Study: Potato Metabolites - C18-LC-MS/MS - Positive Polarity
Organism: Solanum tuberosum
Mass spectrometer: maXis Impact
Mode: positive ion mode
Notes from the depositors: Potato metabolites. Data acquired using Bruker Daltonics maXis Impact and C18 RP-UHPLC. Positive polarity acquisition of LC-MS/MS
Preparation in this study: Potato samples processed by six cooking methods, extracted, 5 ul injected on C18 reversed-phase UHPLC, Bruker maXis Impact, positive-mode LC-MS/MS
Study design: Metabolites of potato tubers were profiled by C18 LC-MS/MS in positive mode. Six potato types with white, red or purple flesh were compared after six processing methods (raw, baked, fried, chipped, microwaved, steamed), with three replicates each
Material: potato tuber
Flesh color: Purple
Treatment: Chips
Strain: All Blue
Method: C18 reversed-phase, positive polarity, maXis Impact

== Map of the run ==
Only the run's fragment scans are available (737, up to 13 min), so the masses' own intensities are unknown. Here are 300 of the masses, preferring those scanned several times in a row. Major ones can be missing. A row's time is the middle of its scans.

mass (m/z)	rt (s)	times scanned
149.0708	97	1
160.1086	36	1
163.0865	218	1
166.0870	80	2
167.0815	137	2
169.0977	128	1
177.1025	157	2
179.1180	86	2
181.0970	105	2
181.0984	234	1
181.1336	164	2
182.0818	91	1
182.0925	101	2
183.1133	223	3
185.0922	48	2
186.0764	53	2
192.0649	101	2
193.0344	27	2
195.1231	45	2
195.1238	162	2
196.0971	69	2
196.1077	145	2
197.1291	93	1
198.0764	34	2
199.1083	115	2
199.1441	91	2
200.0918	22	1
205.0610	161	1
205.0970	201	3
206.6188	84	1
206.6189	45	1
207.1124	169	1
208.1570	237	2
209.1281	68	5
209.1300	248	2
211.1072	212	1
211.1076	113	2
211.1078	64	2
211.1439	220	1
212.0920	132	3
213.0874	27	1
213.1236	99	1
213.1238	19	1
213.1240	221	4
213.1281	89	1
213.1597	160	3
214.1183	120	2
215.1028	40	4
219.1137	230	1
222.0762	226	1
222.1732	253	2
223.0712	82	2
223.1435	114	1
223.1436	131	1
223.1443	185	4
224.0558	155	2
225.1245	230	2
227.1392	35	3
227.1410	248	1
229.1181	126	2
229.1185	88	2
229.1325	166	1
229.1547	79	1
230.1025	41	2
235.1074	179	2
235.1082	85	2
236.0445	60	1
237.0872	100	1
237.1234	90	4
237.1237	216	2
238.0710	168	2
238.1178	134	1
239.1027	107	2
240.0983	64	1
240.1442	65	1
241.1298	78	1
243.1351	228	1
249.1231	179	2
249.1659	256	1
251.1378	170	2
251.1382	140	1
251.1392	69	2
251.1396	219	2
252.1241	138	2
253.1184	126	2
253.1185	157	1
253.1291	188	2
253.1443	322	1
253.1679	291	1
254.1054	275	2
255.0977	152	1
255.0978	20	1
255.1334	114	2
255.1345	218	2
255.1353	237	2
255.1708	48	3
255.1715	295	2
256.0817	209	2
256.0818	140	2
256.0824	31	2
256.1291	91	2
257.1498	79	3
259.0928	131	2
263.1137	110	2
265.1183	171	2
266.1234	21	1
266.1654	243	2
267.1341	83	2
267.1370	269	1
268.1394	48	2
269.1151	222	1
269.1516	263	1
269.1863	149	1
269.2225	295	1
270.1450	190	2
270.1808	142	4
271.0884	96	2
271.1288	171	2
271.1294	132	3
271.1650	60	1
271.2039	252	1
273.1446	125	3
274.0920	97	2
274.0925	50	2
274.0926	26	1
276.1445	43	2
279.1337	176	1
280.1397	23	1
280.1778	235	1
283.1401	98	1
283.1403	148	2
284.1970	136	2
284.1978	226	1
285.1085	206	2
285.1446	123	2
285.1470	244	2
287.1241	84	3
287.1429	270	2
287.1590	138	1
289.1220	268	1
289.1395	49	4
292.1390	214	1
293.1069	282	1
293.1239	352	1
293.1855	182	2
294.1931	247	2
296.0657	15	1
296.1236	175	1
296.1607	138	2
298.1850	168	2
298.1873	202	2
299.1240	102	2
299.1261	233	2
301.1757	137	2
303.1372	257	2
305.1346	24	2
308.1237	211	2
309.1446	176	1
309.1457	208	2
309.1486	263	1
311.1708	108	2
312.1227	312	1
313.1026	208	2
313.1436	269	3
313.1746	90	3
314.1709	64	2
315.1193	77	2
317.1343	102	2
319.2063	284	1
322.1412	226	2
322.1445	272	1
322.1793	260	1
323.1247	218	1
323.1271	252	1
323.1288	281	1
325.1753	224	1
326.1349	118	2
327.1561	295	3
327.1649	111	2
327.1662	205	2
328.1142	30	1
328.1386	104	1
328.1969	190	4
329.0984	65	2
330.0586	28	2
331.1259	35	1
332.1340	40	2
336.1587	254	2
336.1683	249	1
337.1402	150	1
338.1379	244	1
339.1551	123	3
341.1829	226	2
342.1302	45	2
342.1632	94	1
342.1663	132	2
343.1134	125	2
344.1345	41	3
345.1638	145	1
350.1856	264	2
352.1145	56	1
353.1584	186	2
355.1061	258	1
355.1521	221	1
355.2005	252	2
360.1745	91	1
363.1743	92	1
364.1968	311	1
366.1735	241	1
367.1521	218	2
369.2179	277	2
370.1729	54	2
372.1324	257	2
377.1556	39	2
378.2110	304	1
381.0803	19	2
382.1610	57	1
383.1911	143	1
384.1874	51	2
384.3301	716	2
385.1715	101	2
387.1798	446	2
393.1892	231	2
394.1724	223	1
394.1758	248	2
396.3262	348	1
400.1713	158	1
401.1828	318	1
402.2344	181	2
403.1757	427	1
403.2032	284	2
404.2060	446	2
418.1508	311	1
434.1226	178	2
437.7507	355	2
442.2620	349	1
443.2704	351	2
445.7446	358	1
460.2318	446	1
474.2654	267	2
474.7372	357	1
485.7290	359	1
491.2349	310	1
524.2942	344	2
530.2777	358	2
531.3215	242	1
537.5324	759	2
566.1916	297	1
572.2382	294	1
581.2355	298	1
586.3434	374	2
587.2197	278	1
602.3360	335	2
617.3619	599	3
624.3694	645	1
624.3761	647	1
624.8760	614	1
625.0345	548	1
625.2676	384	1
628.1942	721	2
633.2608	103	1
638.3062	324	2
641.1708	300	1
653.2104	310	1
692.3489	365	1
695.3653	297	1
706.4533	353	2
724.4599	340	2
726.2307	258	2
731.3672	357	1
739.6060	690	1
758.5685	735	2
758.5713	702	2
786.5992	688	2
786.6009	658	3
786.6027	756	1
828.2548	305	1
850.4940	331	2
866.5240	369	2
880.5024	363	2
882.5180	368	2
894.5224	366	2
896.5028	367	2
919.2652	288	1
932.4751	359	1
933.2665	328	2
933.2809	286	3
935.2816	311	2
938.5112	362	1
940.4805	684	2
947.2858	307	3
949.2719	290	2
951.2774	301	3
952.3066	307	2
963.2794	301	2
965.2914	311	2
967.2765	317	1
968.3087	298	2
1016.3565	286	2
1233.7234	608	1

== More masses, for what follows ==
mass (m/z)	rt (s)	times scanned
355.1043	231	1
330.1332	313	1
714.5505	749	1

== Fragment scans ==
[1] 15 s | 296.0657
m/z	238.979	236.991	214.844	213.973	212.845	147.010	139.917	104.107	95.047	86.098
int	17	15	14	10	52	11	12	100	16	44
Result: [M+K]+ of C8H20NO6P; best candidate, uncertain: Glycero-3-phosphocholine, C[N+](C)(C)CCOP(=O)([O-])OCC(O)CO. Some main peaks are unassigned, so the spectrum may be mixed.

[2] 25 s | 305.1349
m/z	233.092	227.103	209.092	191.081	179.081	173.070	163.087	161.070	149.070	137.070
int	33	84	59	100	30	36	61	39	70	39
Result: C12H20N2O7, [M+H]+: Deoxyfructosazine or an isomer (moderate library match). OCC(O)C(O)Cc1cnc(C(O)C(O)C(O)CO)cn1.
Assigned peaks:
- 137.070 C7H9N2O+
- 149.070 C8H9N2O+
- 161.070 C9H9N2O+
- 163.087 C9H11N2O+
- 173.070 C10H9N2O+
- 179.081 C9H11N2O2+
- 191.081 C10H11N2O2+
- 209.092 C10H13N2O3+
- 227.103 C10H15N2O4+ (C2H6O3 lost)
- 233.092 C12H13N2O3+

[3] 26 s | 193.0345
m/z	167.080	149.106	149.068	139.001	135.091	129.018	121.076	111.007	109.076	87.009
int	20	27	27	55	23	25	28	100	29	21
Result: [M+H]+ of C6H8O7; best candidate, uncertain: Citric acid, O=C(O)CC(O)(CC(=O)O)C(=O)O. Some main peaks are unassigned, so the spectrum may be mixed.

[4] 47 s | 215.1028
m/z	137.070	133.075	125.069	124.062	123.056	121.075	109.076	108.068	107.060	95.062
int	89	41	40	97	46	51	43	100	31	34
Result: Likely formula C9H14N2O4 ([M+H]+, ion C9H15N2O4+). Confidence 0.99. Class: Diazines.
Ranked candidates for C9H14N2O4 [M+H]+:
- 1-(6-methylpyrazin-2-yl)butane-1,2,3,4-tetrol, Cc1cncc(C(O)C(O)C(O)CO)n1 (0.21)
- 1-(5-methylpyrazin-2-yl)butane-1,2,3,4-tetrol, Cc1cnc(C(O)C(O)C(O)CO)cn1 (0.11)
- something else (0.68)
Assigned peaks:
- 107.060 C6H7N2+
- 108.068 C6H8N2+•
- 109.076 C6H9N2+
- 121.075 C7H9N2+ (C2H6O4 lost)
- 124.062 C6H8N2O+•
- 137.070 C7H9N2O+ (C2H6O3 lost)

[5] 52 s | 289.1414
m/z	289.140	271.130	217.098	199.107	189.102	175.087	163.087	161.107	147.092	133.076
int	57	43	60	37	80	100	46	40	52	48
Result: Likely formula C12H20N2O6 ([M+H]+, ion C12H21N2O6+). Confidence 1.00.
Ranked candidates for C12H20N2O6 [M+H]+:
- 4-[6-(2,3,4-trihydroxybutyl)pyrazin-2-yl]butane-1,2,3-triol, OCC(O)C(O)Cc1cncc(CC(O)C(O)CO)n1 (0.09)
- 4-[5-(2,3,4-trihydroxybutyl)pyrazin-2-yl]butane-1,2,3-triol, OCC(O)C(O)Cc1cnc(CC(O)C(O)CO)cn1 (in silico) (0.06)
- something else (0.85)
Assigned peaks:
- 133.076 C8H9N2+
- 147.092 C9H11N2+
- 161.107 C10H13N2+
- 163.087 C9H11N2O+
- 175.087 C10H11N2O+
- 189.102 C11H13N2O+
- 199.107 C9H15N2O3+ (C3H6O3 lost)
- 217.098 C12H13N2O2+
- 271.130 C12H19N2O5+ (H2O lost)
- 289.140 precursor

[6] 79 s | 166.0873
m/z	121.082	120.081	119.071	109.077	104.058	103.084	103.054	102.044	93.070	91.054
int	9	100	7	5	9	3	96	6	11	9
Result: C9H11NO2, [M+H]+: Phenylalanine or an isomer (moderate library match). NC(Cc1ccccc1)C(=O)O.
Assigned peaks:
- 91.054 C7H7+ (C2H5NO2 lost)
- 93.070 C7H9+ (C2H3NO2 lost)
- 103.054 C8H7+ (CH5NO2 lost)
- 120.081 C8H10N+ (CH2O2 lost)

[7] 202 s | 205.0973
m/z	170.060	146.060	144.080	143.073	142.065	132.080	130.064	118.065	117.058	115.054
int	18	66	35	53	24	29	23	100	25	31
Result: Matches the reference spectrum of Tryptophan. Formula C11H12N2O2, ion [M+H]+, structure NC(Cc1c[nH]c2ccccc12)C(=O)O.
Assigned peaks:
- 115.054 C9H7+ (C2H6N2O2 lost)
- 117.058 C8H7N+•
- 118.065 C8H8N+ (C3H5NO2 lost)
- 130.064 C9H8N+ indolylmethyl (quinolinium)
- 132.080 C9H10N+ (C2H3NO2 lost)
- 142.065 C10H8N+ (CH5NO2 lost)
- 143.073 C10H9N+•
- 144.080 C10H10N+ (CH3NO2 lost)
- 146.060 C9H8NO+ (C2H5NO lost)
- 170.060 C11H8NO+ (H2O + NH3 lost)

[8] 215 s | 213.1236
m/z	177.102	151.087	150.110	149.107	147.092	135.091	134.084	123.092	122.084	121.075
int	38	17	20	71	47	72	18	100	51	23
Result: Likely formula C10H16N2O3 ([M+H]+, ion C10H17N2O3+). Confidence 0.98. Class: Diazines.
Ranked candidates for C10H16N2O3 [M+H]+:
- 4-(5,6-dimethylpyrazin-2-yl)butane-1,2,3-triol, Cc1ncc(CC(O)C(O)CO)nc1C (0.13)
- Cc1cnc(C)c(CC(O)C(O)CO)n1 (in silico) (0.06)
- Cc1cnc(CC(O)C(O)CO)c(C)n1 (in silico) (0.03)
- something else (0.78)
Assigned peaks:
- 121.075 C7H9N2+ (C3H8O3 lost)
- 122.084 C7H10N2+•
- 123.092 C7H11N2+ (C3H6O3 lost)
- 134.084 C8H10N2+•
- 135.091 C8H11N2+ (C2H6O3 lost)
- 147.092 C9H11N2+
- 149.107 C9H13N2+ (CH2O2 + H2O lost)
- 151.087 C8H11N2O+ (C2H6O2 lost)
- 177.102 C10H13N2O+ (2 H2O lost)

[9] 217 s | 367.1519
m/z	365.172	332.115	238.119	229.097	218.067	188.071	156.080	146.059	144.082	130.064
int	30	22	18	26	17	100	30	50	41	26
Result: Level 3: C17H22N2O7 | [M+H]+ | 1-beta-D-Glucopyranosyl-L-tryptophan or isomer | NC(Cc1cn(C2OC(CO)C(O)C(O)C2O)c2ccccc12)C(=O)O.
Assigned peaks:
- 130.064 C9H8N+
- 144.082 C10H10N+
- 146.059 C9H8NO+
- 156.080 C11H10N+
- 188.071 C11H10NO2+
- 218.067 C8H12NO6+
- 229.097 C13H13N2O2+
- 332.115 C17H18NO6+ (H2O + NH3 lost)

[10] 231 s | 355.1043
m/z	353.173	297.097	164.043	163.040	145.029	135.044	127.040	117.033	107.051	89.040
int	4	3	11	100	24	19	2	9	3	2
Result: Level 3: C16H18O9 | [M+H]+ | Chlorogenic Acid or isomer | O=C(C=Cc1ccc(O)c(O)c1)OC1CC(O)(C(=O)O)CC(O)C1O Alternative with the same formula: Cryptochlorogenic acid (O=C(C=Cc1ccc(O)c(O)c1)OC1C(O)CC(O)(C(=O)O)CC1O).
Assigned peaks:
- 117.033 C8H5O+
- 135.044 C8H7O2+
- 145.029 C9H5O2+
- 163.040 C9H7O3+

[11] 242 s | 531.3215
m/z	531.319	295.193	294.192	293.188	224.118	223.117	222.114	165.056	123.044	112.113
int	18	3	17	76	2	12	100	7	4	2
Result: Likely Kukoamine A, O=C(CCc1ccc(O)c(O)c1)NCCCNCCCCNCCCNC(=O)CCc1ccc(O)c(O)c1 (C28H42N4O6, [M+H]+). Confidence 0.80.
Ranked candidates for C28H42N4O6 [M+H]+:
- Kukoamine A, O=C(CCc1ccc(O)c(O)c1)NCCCNCCCCNCCCNC(=O)CCc1ccc(O)c(O)c1 (0.80)
- Kukoamine B, NCCCN(CCCCNCCCNC(=O)CCc1ccc(O)c(O)c1)C(=O)CCc1ccc(O)c(O)c1 (0.14)
- something else (0.06)
Assigned peaks:
- 123.044 C7H7O2+
- 222.114 C15H14N2+•
- 531.319 precursor

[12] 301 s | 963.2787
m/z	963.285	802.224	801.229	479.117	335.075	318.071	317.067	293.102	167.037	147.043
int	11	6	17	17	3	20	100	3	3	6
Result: [M]+ of C44H51O24; a weak lead is COc1cc(C=CC(=O)OC2C(C)OC(OCC3OC(Oc4cc5c(OC6OC(CO)C(O)C(O)C6O)cc(O)cc5[o+]c4-c4cc(O)c(O)c(OC)c4)C(O)C(O)C3O)C(O)C2O)ccc1O or something close to it. Confidence 0.53. Class: Flavonoids.
Ranked candidates for C44H51O24 [M]+:
- COc1cc(C=CC(=O)OC2C(C)OC(OCC3OC(Oc4cc5c(OC6OC(CO)C(O)C(O)C6O)cc(O)cc5[o+]c4-c4cc(O)c(O)c(OC)c4)C(O)C(O)C3O)C(O)C2O)ccc1O (0.33)
- COc1ccc(C=CC(=O)OC2C(C)OC(OCC3OC(Oc4cc5c(OC6OC(CO)C(O)C(O)C6O)cc(O)cc5[o+]c4-c4cc(O)c(O)c(OC)c4)C(O)C(O)C3O)C(O)C2O)cc1O (0.04)
- COc1cc(C=CC(=O)OC2C(O)C(C)OC(OC3C(CO)OC(Oc4cc5c(OC6OC(CO)C(O)C(O)C6O)cc(O)cc5[o+]c4-c4cc(O)c(O)c(OC)c4)C(O)C3O)C2O)ccc1O (0.04)
- something else (0.59)
Assigned peaks:
- 147.043 C9H7O2+
- 317.067 C16H13O7+
- 479.117 C22H23O12+
- 963.285 precursor

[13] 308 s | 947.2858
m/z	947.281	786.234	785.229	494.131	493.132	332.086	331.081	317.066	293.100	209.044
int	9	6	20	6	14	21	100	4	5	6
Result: [M]+ of C44H51O23; a weak lead is Malvidin-3-(p-coumaroyl)-rutinoside-5-glucoside, COc1cc(-c2[o+]c3cc(O)cc(OC4OC(CO)C(O)C(O)C4O)c3cc2OC2OC(COC3OC(C)C(OC(=O)C=Cc4ccc(O)cc4)C(O)C3O)C(O)C(O)C2O)cc(OC)c1O or something close to it. Confidence 0.52.
Assigned peaks:
- 209.044 C10H9O5+
- 293.100 C15H17O6+
- 317.066 C16H13O7+
- 331.081 C17H15O7+
- 493.132 C23H25O12+
- 785.229 C38H41O18+
- 947.281 precursor

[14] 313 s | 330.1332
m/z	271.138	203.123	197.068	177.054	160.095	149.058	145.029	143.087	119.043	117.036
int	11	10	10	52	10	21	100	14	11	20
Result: [M+H]+ of C18H19NO5; a weak lead is N-trans-Feruloyloctopamine, COc1cc(C=CC(=O)NCC(O)c2ccc(O)cc2)ccc1O or something close to it. Confidence 0.57.
Ranked candidates for C18H19NO5 [M+H]+:
- N-trans-Feruloyloctopamine, COc1cc(C=CC(=O)NCC(O)c2ccc(O)cc2)ccc1O (0.43)
- COc1ccc(C=CC(=O)NCC(O)c2ccc(O)cc2)cc1O (0.05)
- something else (0.52)
Assigned peaks:
- 145.029 C9H5O2+
- 177.054 C10H9O3+
- 197.068 C9H11NO4+•

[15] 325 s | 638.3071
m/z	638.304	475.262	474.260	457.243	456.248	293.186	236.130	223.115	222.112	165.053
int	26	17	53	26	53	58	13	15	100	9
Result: [M+H]+ of C34H43N3O9; best candidate, uncertain: O=C(CCc1ccc(O)c(O)c1)NCCCCN(CCCNC(=O)CCc1ccc(O)c(O)c1)C(=O)CCc1ccc(O)c(O)c1. Confidence 0.58. Class: Phenols.
Ranked candidates for C34H43N3O9 [M+H]+:
- O=C(CCc1ccc(O)c(O)c1)NCCCCN(CCCNC(=O)CCc1ccc(O)c(O)c1)C(=O)CCc1ccc(O)c(O)c1 (0.58)
- something else (0.42)
Assigned peaks:
- 222.112 C12H16NO3+
- 236.130 C13H18NO3+
- 293.186 C16H25N2O3+
- 456.248 C25H34N3O5+
- 457.243 C23H37O9+
- 474.260 C25H36N3O6+
- 638.304 precursor

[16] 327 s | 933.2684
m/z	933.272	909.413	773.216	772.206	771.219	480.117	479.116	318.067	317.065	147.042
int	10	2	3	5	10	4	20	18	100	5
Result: Tentative: Petunidin-3-coumaroyl rutinoside-5-glucoside (C43H49O23, [M]+), COc1cc(-c2[o+]c3cc(O)cc(OC4OC(CO)C(O)C(O)C4O)c3cc2OC2OC(COC3OC(C)C(OC(=O)C=Cc4ccc(O)cc4)C(O)C3O)C(O)C(O)C2O)cc(O)c1O, or a close isomer.
Assigned peaks:
- 317.065 C16H13O7+
- 773.216 C33H41O21+
- 933.272 precursor

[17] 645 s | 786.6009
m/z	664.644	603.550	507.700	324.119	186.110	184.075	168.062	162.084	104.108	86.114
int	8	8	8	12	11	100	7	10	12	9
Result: [M+H]+ of PC 36:2, C44H84NO8P (rule-based lipid annotation). Sum composition; the individual chains are not resolved.
Assigned peaks:
- 104.108 C5H14NO+
- 184.075 C12H10NO+
- 324.119 C12H23NO7P+

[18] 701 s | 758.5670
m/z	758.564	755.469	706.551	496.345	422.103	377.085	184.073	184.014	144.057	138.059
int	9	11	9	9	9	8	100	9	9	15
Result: Fragments are those of a phosphatidylcholine. Mass fits PC 34:2, C42H80NO8P, as [M+H]+.
Assigned peaks:
- 184.073 C5H15NO4P+
- 758.564 precursor

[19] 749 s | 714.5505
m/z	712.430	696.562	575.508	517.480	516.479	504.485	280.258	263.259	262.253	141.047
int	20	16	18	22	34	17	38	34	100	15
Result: Probably HexCer 34:2;O3, C40H75NO9, as [M+H]+. Confidence 0.74.
Assigned peaks:
- 262.253 C18H32N+
- 516.479 C34H62NO2+

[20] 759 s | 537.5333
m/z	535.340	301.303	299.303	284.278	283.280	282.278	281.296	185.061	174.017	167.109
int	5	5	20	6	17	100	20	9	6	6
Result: [M+H]+ of C34H68N2O2; a weak lead is N-[2-(hexadecanoylamino)ethyl]hexadecanamide, CCCCCCCCCCCCCCCC(=O)NCCNC(=O)CCCCCCCCCCCCCCC or something close to it. A better scan would help confirm this. Confidence 0.70.
Assigned peaks:
- 281.296 C18H37N2+
- 282.278 C18H36NO+
- 299.303 C18H39N2O+

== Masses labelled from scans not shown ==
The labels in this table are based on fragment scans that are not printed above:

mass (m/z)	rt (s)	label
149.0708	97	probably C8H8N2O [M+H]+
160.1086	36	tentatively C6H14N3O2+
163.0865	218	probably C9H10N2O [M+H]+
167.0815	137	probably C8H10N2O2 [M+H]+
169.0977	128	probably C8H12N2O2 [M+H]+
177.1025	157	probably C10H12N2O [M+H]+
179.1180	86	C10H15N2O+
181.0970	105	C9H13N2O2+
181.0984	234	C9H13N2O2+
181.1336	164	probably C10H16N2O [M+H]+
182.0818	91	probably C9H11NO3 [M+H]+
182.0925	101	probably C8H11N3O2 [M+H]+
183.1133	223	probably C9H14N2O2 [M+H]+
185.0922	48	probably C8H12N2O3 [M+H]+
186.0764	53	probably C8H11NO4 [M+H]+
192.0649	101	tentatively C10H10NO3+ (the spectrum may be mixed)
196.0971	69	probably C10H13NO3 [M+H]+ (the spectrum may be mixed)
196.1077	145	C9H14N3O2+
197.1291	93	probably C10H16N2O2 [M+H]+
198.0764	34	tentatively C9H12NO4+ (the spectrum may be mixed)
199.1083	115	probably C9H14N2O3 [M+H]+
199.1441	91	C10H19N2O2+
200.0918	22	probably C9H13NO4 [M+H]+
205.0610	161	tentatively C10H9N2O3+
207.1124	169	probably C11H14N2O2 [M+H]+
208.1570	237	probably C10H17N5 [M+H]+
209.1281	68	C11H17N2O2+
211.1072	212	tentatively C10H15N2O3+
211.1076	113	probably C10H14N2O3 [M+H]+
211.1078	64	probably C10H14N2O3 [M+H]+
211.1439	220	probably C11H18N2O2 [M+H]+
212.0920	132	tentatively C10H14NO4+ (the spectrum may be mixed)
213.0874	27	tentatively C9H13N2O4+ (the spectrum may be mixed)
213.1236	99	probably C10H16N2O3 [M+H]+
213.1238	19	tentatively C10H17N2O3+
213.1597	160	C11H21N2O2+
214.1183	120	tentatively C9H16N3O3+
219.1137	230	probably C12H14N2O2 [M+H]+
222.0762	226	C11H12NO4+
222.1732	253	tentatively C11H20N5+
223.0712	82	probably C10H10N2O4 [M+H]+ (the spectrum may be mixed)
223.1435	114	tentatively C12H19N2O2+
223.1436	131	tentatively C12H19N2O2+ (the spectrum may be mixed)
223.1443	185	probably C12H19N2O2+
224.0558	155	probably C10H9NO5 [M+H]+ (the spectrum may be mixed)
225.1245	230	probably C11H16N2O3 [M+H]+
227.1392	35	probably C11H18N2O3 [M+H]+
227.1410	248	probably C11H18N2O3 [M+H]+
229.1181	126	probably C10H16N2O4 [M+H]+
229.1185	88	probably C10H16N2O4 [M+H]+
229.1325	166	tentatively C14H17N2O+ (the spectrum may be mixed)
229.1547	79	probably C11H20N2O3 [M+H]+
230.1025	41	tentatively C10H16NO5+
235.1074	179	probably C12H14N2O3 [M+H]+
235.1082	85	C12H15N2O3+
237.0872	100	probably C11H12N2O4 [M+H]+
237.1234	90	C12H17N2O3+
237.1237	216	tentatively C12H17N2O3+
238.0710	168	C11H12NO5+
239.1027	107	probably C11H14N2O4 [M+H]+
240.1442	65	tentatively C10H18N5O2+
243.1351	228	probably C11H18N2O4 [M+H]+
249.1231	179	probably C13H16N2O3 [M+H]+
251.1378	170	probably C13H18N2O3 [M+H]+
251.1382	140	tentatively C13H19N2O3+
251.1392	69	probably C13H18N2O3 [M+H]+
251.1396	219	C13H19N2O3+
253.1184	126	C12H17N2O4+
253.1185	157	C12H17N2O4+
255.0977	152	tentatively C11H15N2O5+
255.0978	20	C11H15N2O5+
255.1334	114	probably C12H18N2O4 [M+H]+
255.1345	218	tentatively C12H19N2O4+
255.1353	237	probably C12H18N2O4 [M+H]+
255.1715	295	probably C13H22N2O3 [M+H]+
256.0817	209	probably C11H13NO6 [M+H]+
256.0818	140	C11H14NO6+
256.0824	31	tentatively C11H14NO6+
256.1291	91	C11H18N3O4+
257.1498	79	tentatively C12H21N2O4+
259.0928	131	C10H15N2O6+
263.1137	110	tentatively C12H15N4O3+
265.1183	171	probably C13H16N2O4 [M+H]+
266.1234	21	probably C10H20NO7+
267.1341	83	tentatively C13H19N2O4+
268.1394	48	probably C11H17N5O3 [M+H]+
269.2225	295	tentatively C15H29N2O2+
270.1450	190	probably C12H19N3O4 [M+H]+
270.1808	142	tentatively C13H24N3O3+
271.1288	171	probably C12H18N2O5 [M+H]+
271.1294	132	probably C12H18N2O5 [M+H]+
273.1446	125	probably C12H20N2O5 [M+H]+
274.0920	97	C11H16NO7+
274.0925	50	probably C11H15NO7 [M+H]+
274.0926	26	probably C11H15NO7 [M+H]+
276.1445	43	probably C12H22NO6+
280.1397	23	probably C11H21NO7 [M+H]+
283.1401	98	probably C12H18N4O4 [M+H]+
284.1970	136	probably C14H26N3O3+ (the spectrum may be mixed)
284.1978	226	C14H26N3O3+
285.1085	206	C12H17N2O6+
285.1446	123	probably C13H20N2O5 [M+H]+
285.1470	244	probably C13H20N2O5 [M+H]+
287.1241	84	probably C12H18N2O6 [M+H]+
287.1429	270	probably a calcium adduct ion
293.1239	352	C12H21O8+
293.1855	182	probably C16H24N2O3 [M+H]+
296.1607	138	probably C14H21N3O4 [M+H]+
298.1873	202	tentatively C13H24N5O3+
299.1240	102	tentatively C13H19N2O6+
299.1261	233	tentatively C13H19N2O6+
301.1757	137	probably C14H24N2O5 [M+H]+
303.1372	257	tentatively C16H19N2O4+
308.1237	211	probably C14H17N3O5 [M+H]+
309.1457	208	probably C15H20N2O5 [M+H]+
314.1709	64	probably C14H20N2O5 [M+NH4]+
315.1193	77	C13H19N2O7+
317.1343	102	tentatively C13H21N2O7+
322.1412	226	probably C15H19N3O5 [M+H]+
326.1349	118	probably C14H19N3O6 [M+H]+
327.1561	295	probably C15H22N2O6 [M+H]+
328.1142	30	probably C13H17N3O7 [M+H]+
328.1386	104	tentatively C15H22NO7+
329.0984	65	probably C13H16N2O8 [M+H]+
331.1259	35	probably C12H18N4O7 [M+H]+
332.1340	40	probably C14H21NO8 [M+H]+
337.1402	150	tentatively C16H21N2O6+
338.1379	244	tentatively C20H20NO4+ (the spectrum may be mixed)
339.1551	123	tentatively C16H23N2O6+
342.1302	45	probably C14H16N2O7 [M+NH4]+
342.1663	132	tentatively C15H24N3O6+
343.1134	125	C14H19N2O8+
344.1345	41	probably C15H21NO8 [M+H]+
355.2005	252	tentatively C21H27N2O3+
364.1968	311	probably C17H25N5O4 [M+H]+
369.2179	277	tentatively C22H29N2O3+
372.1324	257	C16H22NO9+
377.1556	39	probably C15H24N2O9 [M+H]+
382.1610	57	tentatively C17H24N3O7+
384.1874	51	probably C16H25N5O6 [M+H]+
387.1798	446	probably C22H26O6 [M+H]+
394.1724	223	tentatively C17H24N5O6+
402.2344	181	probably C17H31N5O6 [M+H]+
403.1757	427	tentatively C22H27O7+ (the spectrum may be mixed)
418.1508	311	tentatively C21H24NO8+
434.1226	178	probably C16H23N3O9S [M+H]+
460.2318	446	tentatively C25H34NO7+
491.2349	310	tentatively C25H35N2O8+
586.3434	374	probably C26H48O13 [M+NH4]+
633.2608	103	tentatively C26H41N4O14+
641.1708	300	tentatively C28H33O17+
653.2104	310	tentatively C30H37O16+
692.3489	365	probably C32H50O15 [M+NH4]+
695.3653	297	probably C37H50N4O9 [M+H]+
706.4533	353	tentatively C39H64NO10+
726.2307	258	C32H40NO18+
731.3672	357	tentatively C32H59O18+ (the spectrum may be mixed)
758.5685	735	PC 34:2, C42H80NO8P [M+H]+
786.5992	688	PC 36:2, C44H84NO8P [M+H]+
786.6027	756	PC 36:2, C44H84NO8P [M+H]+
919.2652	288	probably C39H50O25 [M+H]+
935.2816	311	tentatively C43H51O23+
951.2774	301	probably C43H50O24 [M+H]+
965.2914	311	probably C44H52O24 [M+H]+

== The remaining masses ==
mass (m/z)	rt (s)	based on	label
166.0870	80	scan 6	tentatively Phenylalanine or an isomer, C9H11NO2 [M+H]+
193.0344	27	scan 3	tentatively Citric acid, C6H8O7 [M+H]+ (the spectrum may be mixed)
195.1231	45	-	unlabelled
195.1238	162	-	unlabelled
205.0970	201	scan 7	putatively Tryptophan, C11H12N2O2 [M+H]+
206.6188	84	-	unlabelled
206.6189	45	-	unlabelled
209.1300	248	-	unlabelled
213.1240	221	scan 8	probably C10H16N2O3 [M+H]+
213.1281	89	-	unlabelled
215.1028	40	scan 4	probably C9H14N2O4 [M+H]+
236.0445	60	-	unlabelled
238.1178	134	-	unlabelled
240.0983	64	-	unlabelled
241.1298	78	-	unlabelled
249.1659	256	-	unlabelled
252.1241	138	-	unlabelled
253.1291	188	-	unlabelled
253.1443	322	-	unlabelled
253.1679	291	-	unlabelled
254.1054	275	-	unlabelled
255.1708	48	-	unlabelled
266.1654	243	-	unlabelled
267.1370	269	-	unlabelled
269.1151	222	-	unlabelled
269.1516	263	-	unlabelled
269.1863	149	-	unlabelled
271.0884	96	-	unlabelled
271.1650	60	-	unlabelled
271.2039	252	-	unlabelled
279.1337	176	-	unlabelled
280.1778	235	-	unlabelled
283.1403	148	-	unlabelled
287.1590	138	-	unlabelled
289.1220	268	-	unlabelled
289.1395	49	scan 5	probably C12H20N2O6 [M+H]+
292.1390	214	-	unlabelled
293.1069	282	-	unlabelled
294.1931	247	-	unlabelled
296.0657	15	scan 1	tentatively Glycero-3-phosphocholine, C8H20NO6P [M+K]+ (the spectrum may be mixed)
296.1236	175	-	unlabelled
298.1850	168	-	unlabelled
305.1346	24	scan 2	tentatively Deoxyfructosazine or an isomer, C12H20N2O7 [M+H]+
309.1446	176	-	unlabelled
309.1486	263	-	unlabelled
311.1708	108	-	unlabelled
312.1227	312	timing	probably [M+H-H2O]+ of the molecule that gives 330.1332 (tentatively N-trans-Feruloyloctopamine or an isomer)
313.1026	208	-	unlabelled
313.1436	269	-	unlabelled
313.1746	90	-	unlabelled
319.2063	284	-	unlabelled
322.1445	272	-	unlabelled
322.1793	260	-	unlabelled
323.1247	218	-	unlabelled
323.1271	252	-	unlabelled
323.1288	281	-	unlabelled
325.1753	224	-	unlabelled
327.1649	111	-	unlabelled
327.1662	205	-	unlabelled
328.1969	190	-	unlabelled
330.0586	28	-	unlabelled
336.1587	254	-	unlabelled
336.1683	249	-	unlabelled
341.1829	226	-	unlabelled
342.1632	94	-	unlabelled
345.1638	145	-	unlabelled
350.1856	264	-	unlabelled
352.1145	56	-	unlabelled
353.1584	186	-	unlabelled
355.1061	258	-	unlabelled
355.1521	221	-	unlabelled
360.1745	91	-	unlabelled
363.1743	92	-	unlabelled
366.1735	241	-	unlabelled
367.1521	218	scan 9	tentatively 1-beta-D-Glucopyranosyl-L-tryptophan or an isomer, C17H22N2O7 [M+H]+
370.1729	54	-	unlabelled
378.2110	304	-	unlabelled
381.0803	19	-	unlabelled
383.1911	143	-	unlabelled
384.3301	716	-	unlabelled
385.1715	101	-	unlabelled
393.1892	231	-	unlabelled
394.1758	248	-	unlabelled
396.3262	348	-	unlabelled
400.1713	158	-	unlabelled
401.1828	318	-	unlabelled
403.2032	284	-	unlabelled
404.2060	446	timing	probably [M+NH4]+ of the molecule that gives 387.1798 (C22H26O6)
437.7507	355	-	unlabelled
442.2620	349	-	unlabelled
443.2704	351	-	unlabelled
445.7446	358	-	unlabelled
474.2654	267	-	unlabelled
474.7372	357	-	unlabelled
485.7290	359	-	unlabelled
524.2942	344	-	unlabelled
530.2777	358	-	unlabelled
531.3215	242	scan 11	likely Kukoamine A, C28H42N4O6 [M+H]+
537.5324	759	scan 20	tentatively N-[2-(hexadecanoylamino)ethyl]hexadecanamide or an isomer, C34H68N2O2 [M+H]+, usually a lab contaminant
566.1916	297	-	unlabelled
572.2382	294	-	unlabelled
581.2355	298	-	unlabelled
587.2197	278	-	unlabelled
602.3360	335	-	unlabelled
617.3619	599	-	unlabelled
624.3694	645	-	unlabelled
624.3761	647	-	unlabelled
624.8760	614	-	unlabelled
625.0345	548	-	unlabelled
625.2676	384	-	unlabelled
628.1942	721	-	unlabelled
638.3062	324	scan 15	tentatively O=C(CCc1ccc(O)c(O)c1)NCCCCN(CCCNC(=O)CCc1ccc(O)c(O)c1)C(=O)CCc1ccc(O)c(O)c1, C34H43N3O9 [M+H]+
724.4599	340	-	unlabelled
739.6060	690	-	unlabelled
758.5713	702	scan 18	PC 34:2, C42H80NO8P [M+H]+
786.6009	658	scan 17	PC 36:2, C44H84NO8P [M+H]+
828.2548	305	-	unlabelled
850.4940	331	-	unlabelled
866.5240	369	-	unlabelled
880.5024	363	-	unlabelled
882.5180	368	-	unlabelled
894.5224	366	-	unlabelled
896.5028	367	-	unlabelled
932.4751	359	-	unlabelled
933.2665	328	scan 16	tentatively Petunidin-3-coumaroyl rutinoside-5-glucoside or an isomer, C43H49O23 [M]+
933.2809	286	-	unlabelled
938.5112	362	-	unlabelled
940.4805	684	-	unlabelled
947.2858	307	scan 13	tentatively Malvidin-3-(p-coumaroyl)-rutinoside-5-glucoside or an isomer, C44H51O23 [M]+
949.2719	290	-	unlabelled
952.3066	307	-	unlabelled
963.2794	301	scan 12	tentatively COc1cc(C=CC(=O)OC2C(C)OC(OCC3OC(Oc4cc5c(OC6OC(CO)C(O)C(O)C6O)cc(O)cc5[o+]c4-c4cc(O)c(O)c(OC)c4)C(O)C(O)C3O)C(O)C2O)ccc1O or an isomer, C44H51O24 [M]+
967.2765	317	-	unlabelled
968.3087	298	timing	probably [M+NH4]+ of the molecule that gives 951.2774 (C43H50O24)
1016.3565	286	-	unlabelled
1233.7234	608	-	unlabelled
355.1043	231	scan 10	tentatively Chlorogenic Acid or an isomer, C16H18O9 [M+H]+
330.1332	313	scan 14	tentatively N-trans-Feruloyloctopamine or an isomer, C18H19NO5 [M+H]+
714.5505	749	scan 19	likely HexCer 34:2;O3, C40H75NO9 [M+H]+

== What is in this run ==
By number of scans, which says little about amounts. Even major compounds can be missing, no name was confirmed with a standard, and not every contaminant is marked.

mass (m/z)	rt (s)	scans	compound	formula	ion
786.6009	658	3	PC 36:2	C44H84NO8P	[M+H]+
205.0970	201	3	putatively Tryptophan	C11H12N2O2	[M+H]+
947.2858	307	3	tentatively Malvidin-3-(p-coumaroyl)-rutinoside-5-glucoside or an isomer	C44H51O23	[M]+
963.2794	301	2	tentatively COc1cc(C=CC(=O)OC2C(C)OC(OCC3OC(Oc4cc5c(OC6OC(CO)C(O)C(O)C6O)cc(O)cc5[o+]c4-c4cc(O)c(O)c(OC)c4)C(O)C(O)C3O)C(O)C2O)ccc1O or an isomer	C44H51O24	[M]+
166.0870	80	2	tentatively Phenylalanine or an isomer	C9H11NO2	[M+H]+
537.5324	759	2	tentatively N-[2-(hexadecanoylamino)ethyl]hexadecanamide or an isomer, usually a lab contaminant	C34H68N2O2	[M+H]+
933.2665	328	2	tentatively Petunidin-3-coumaroyl rutinoside-5-glucoside or an isomer	C43H49O23	[M]+
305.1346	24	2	tentatively Deoxyfructosazine or an isomer	C12H20N2O7	[M+H]+
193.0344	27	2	tentatively Citric acid (the spectrum may be mixed)	C6H8O7	[M+H]+
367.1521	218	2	tentatively 1-beta-D-Glucopyranosyl-L-tryptophan or an isomer	C17H22N2O7	[M+H]+
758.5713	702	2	PC 34:2	C42H80NO8P	[M+H]+
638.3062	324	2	tentatively O=C(CCc1ccc(O)c(O)c1)NCCCCN(CCCNC(=O)CCc1ccc(O)c(O)c1)C(=O)CCc1ccc(O)c(O)c1	C34H43N3O9	[M+H]+
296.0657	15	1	tentatively Glycero-3-phosphocholine (the spectrum may be mixed)	C8H20NO6P	[M+K]+
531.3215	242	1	likely Kukoamine A	C28H42N4O6	[M+H]+
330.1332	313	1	tentatively N-trans-Feruloyloctopamine or an isomer	C18H19NO5	[M+H]+
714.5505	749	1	likely HexCer 34:2;O3	C40H75NO9	[M+H]+
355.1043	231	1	tentatively Chlorogenic Acid or an isomer	C16H18O9	[M+H]+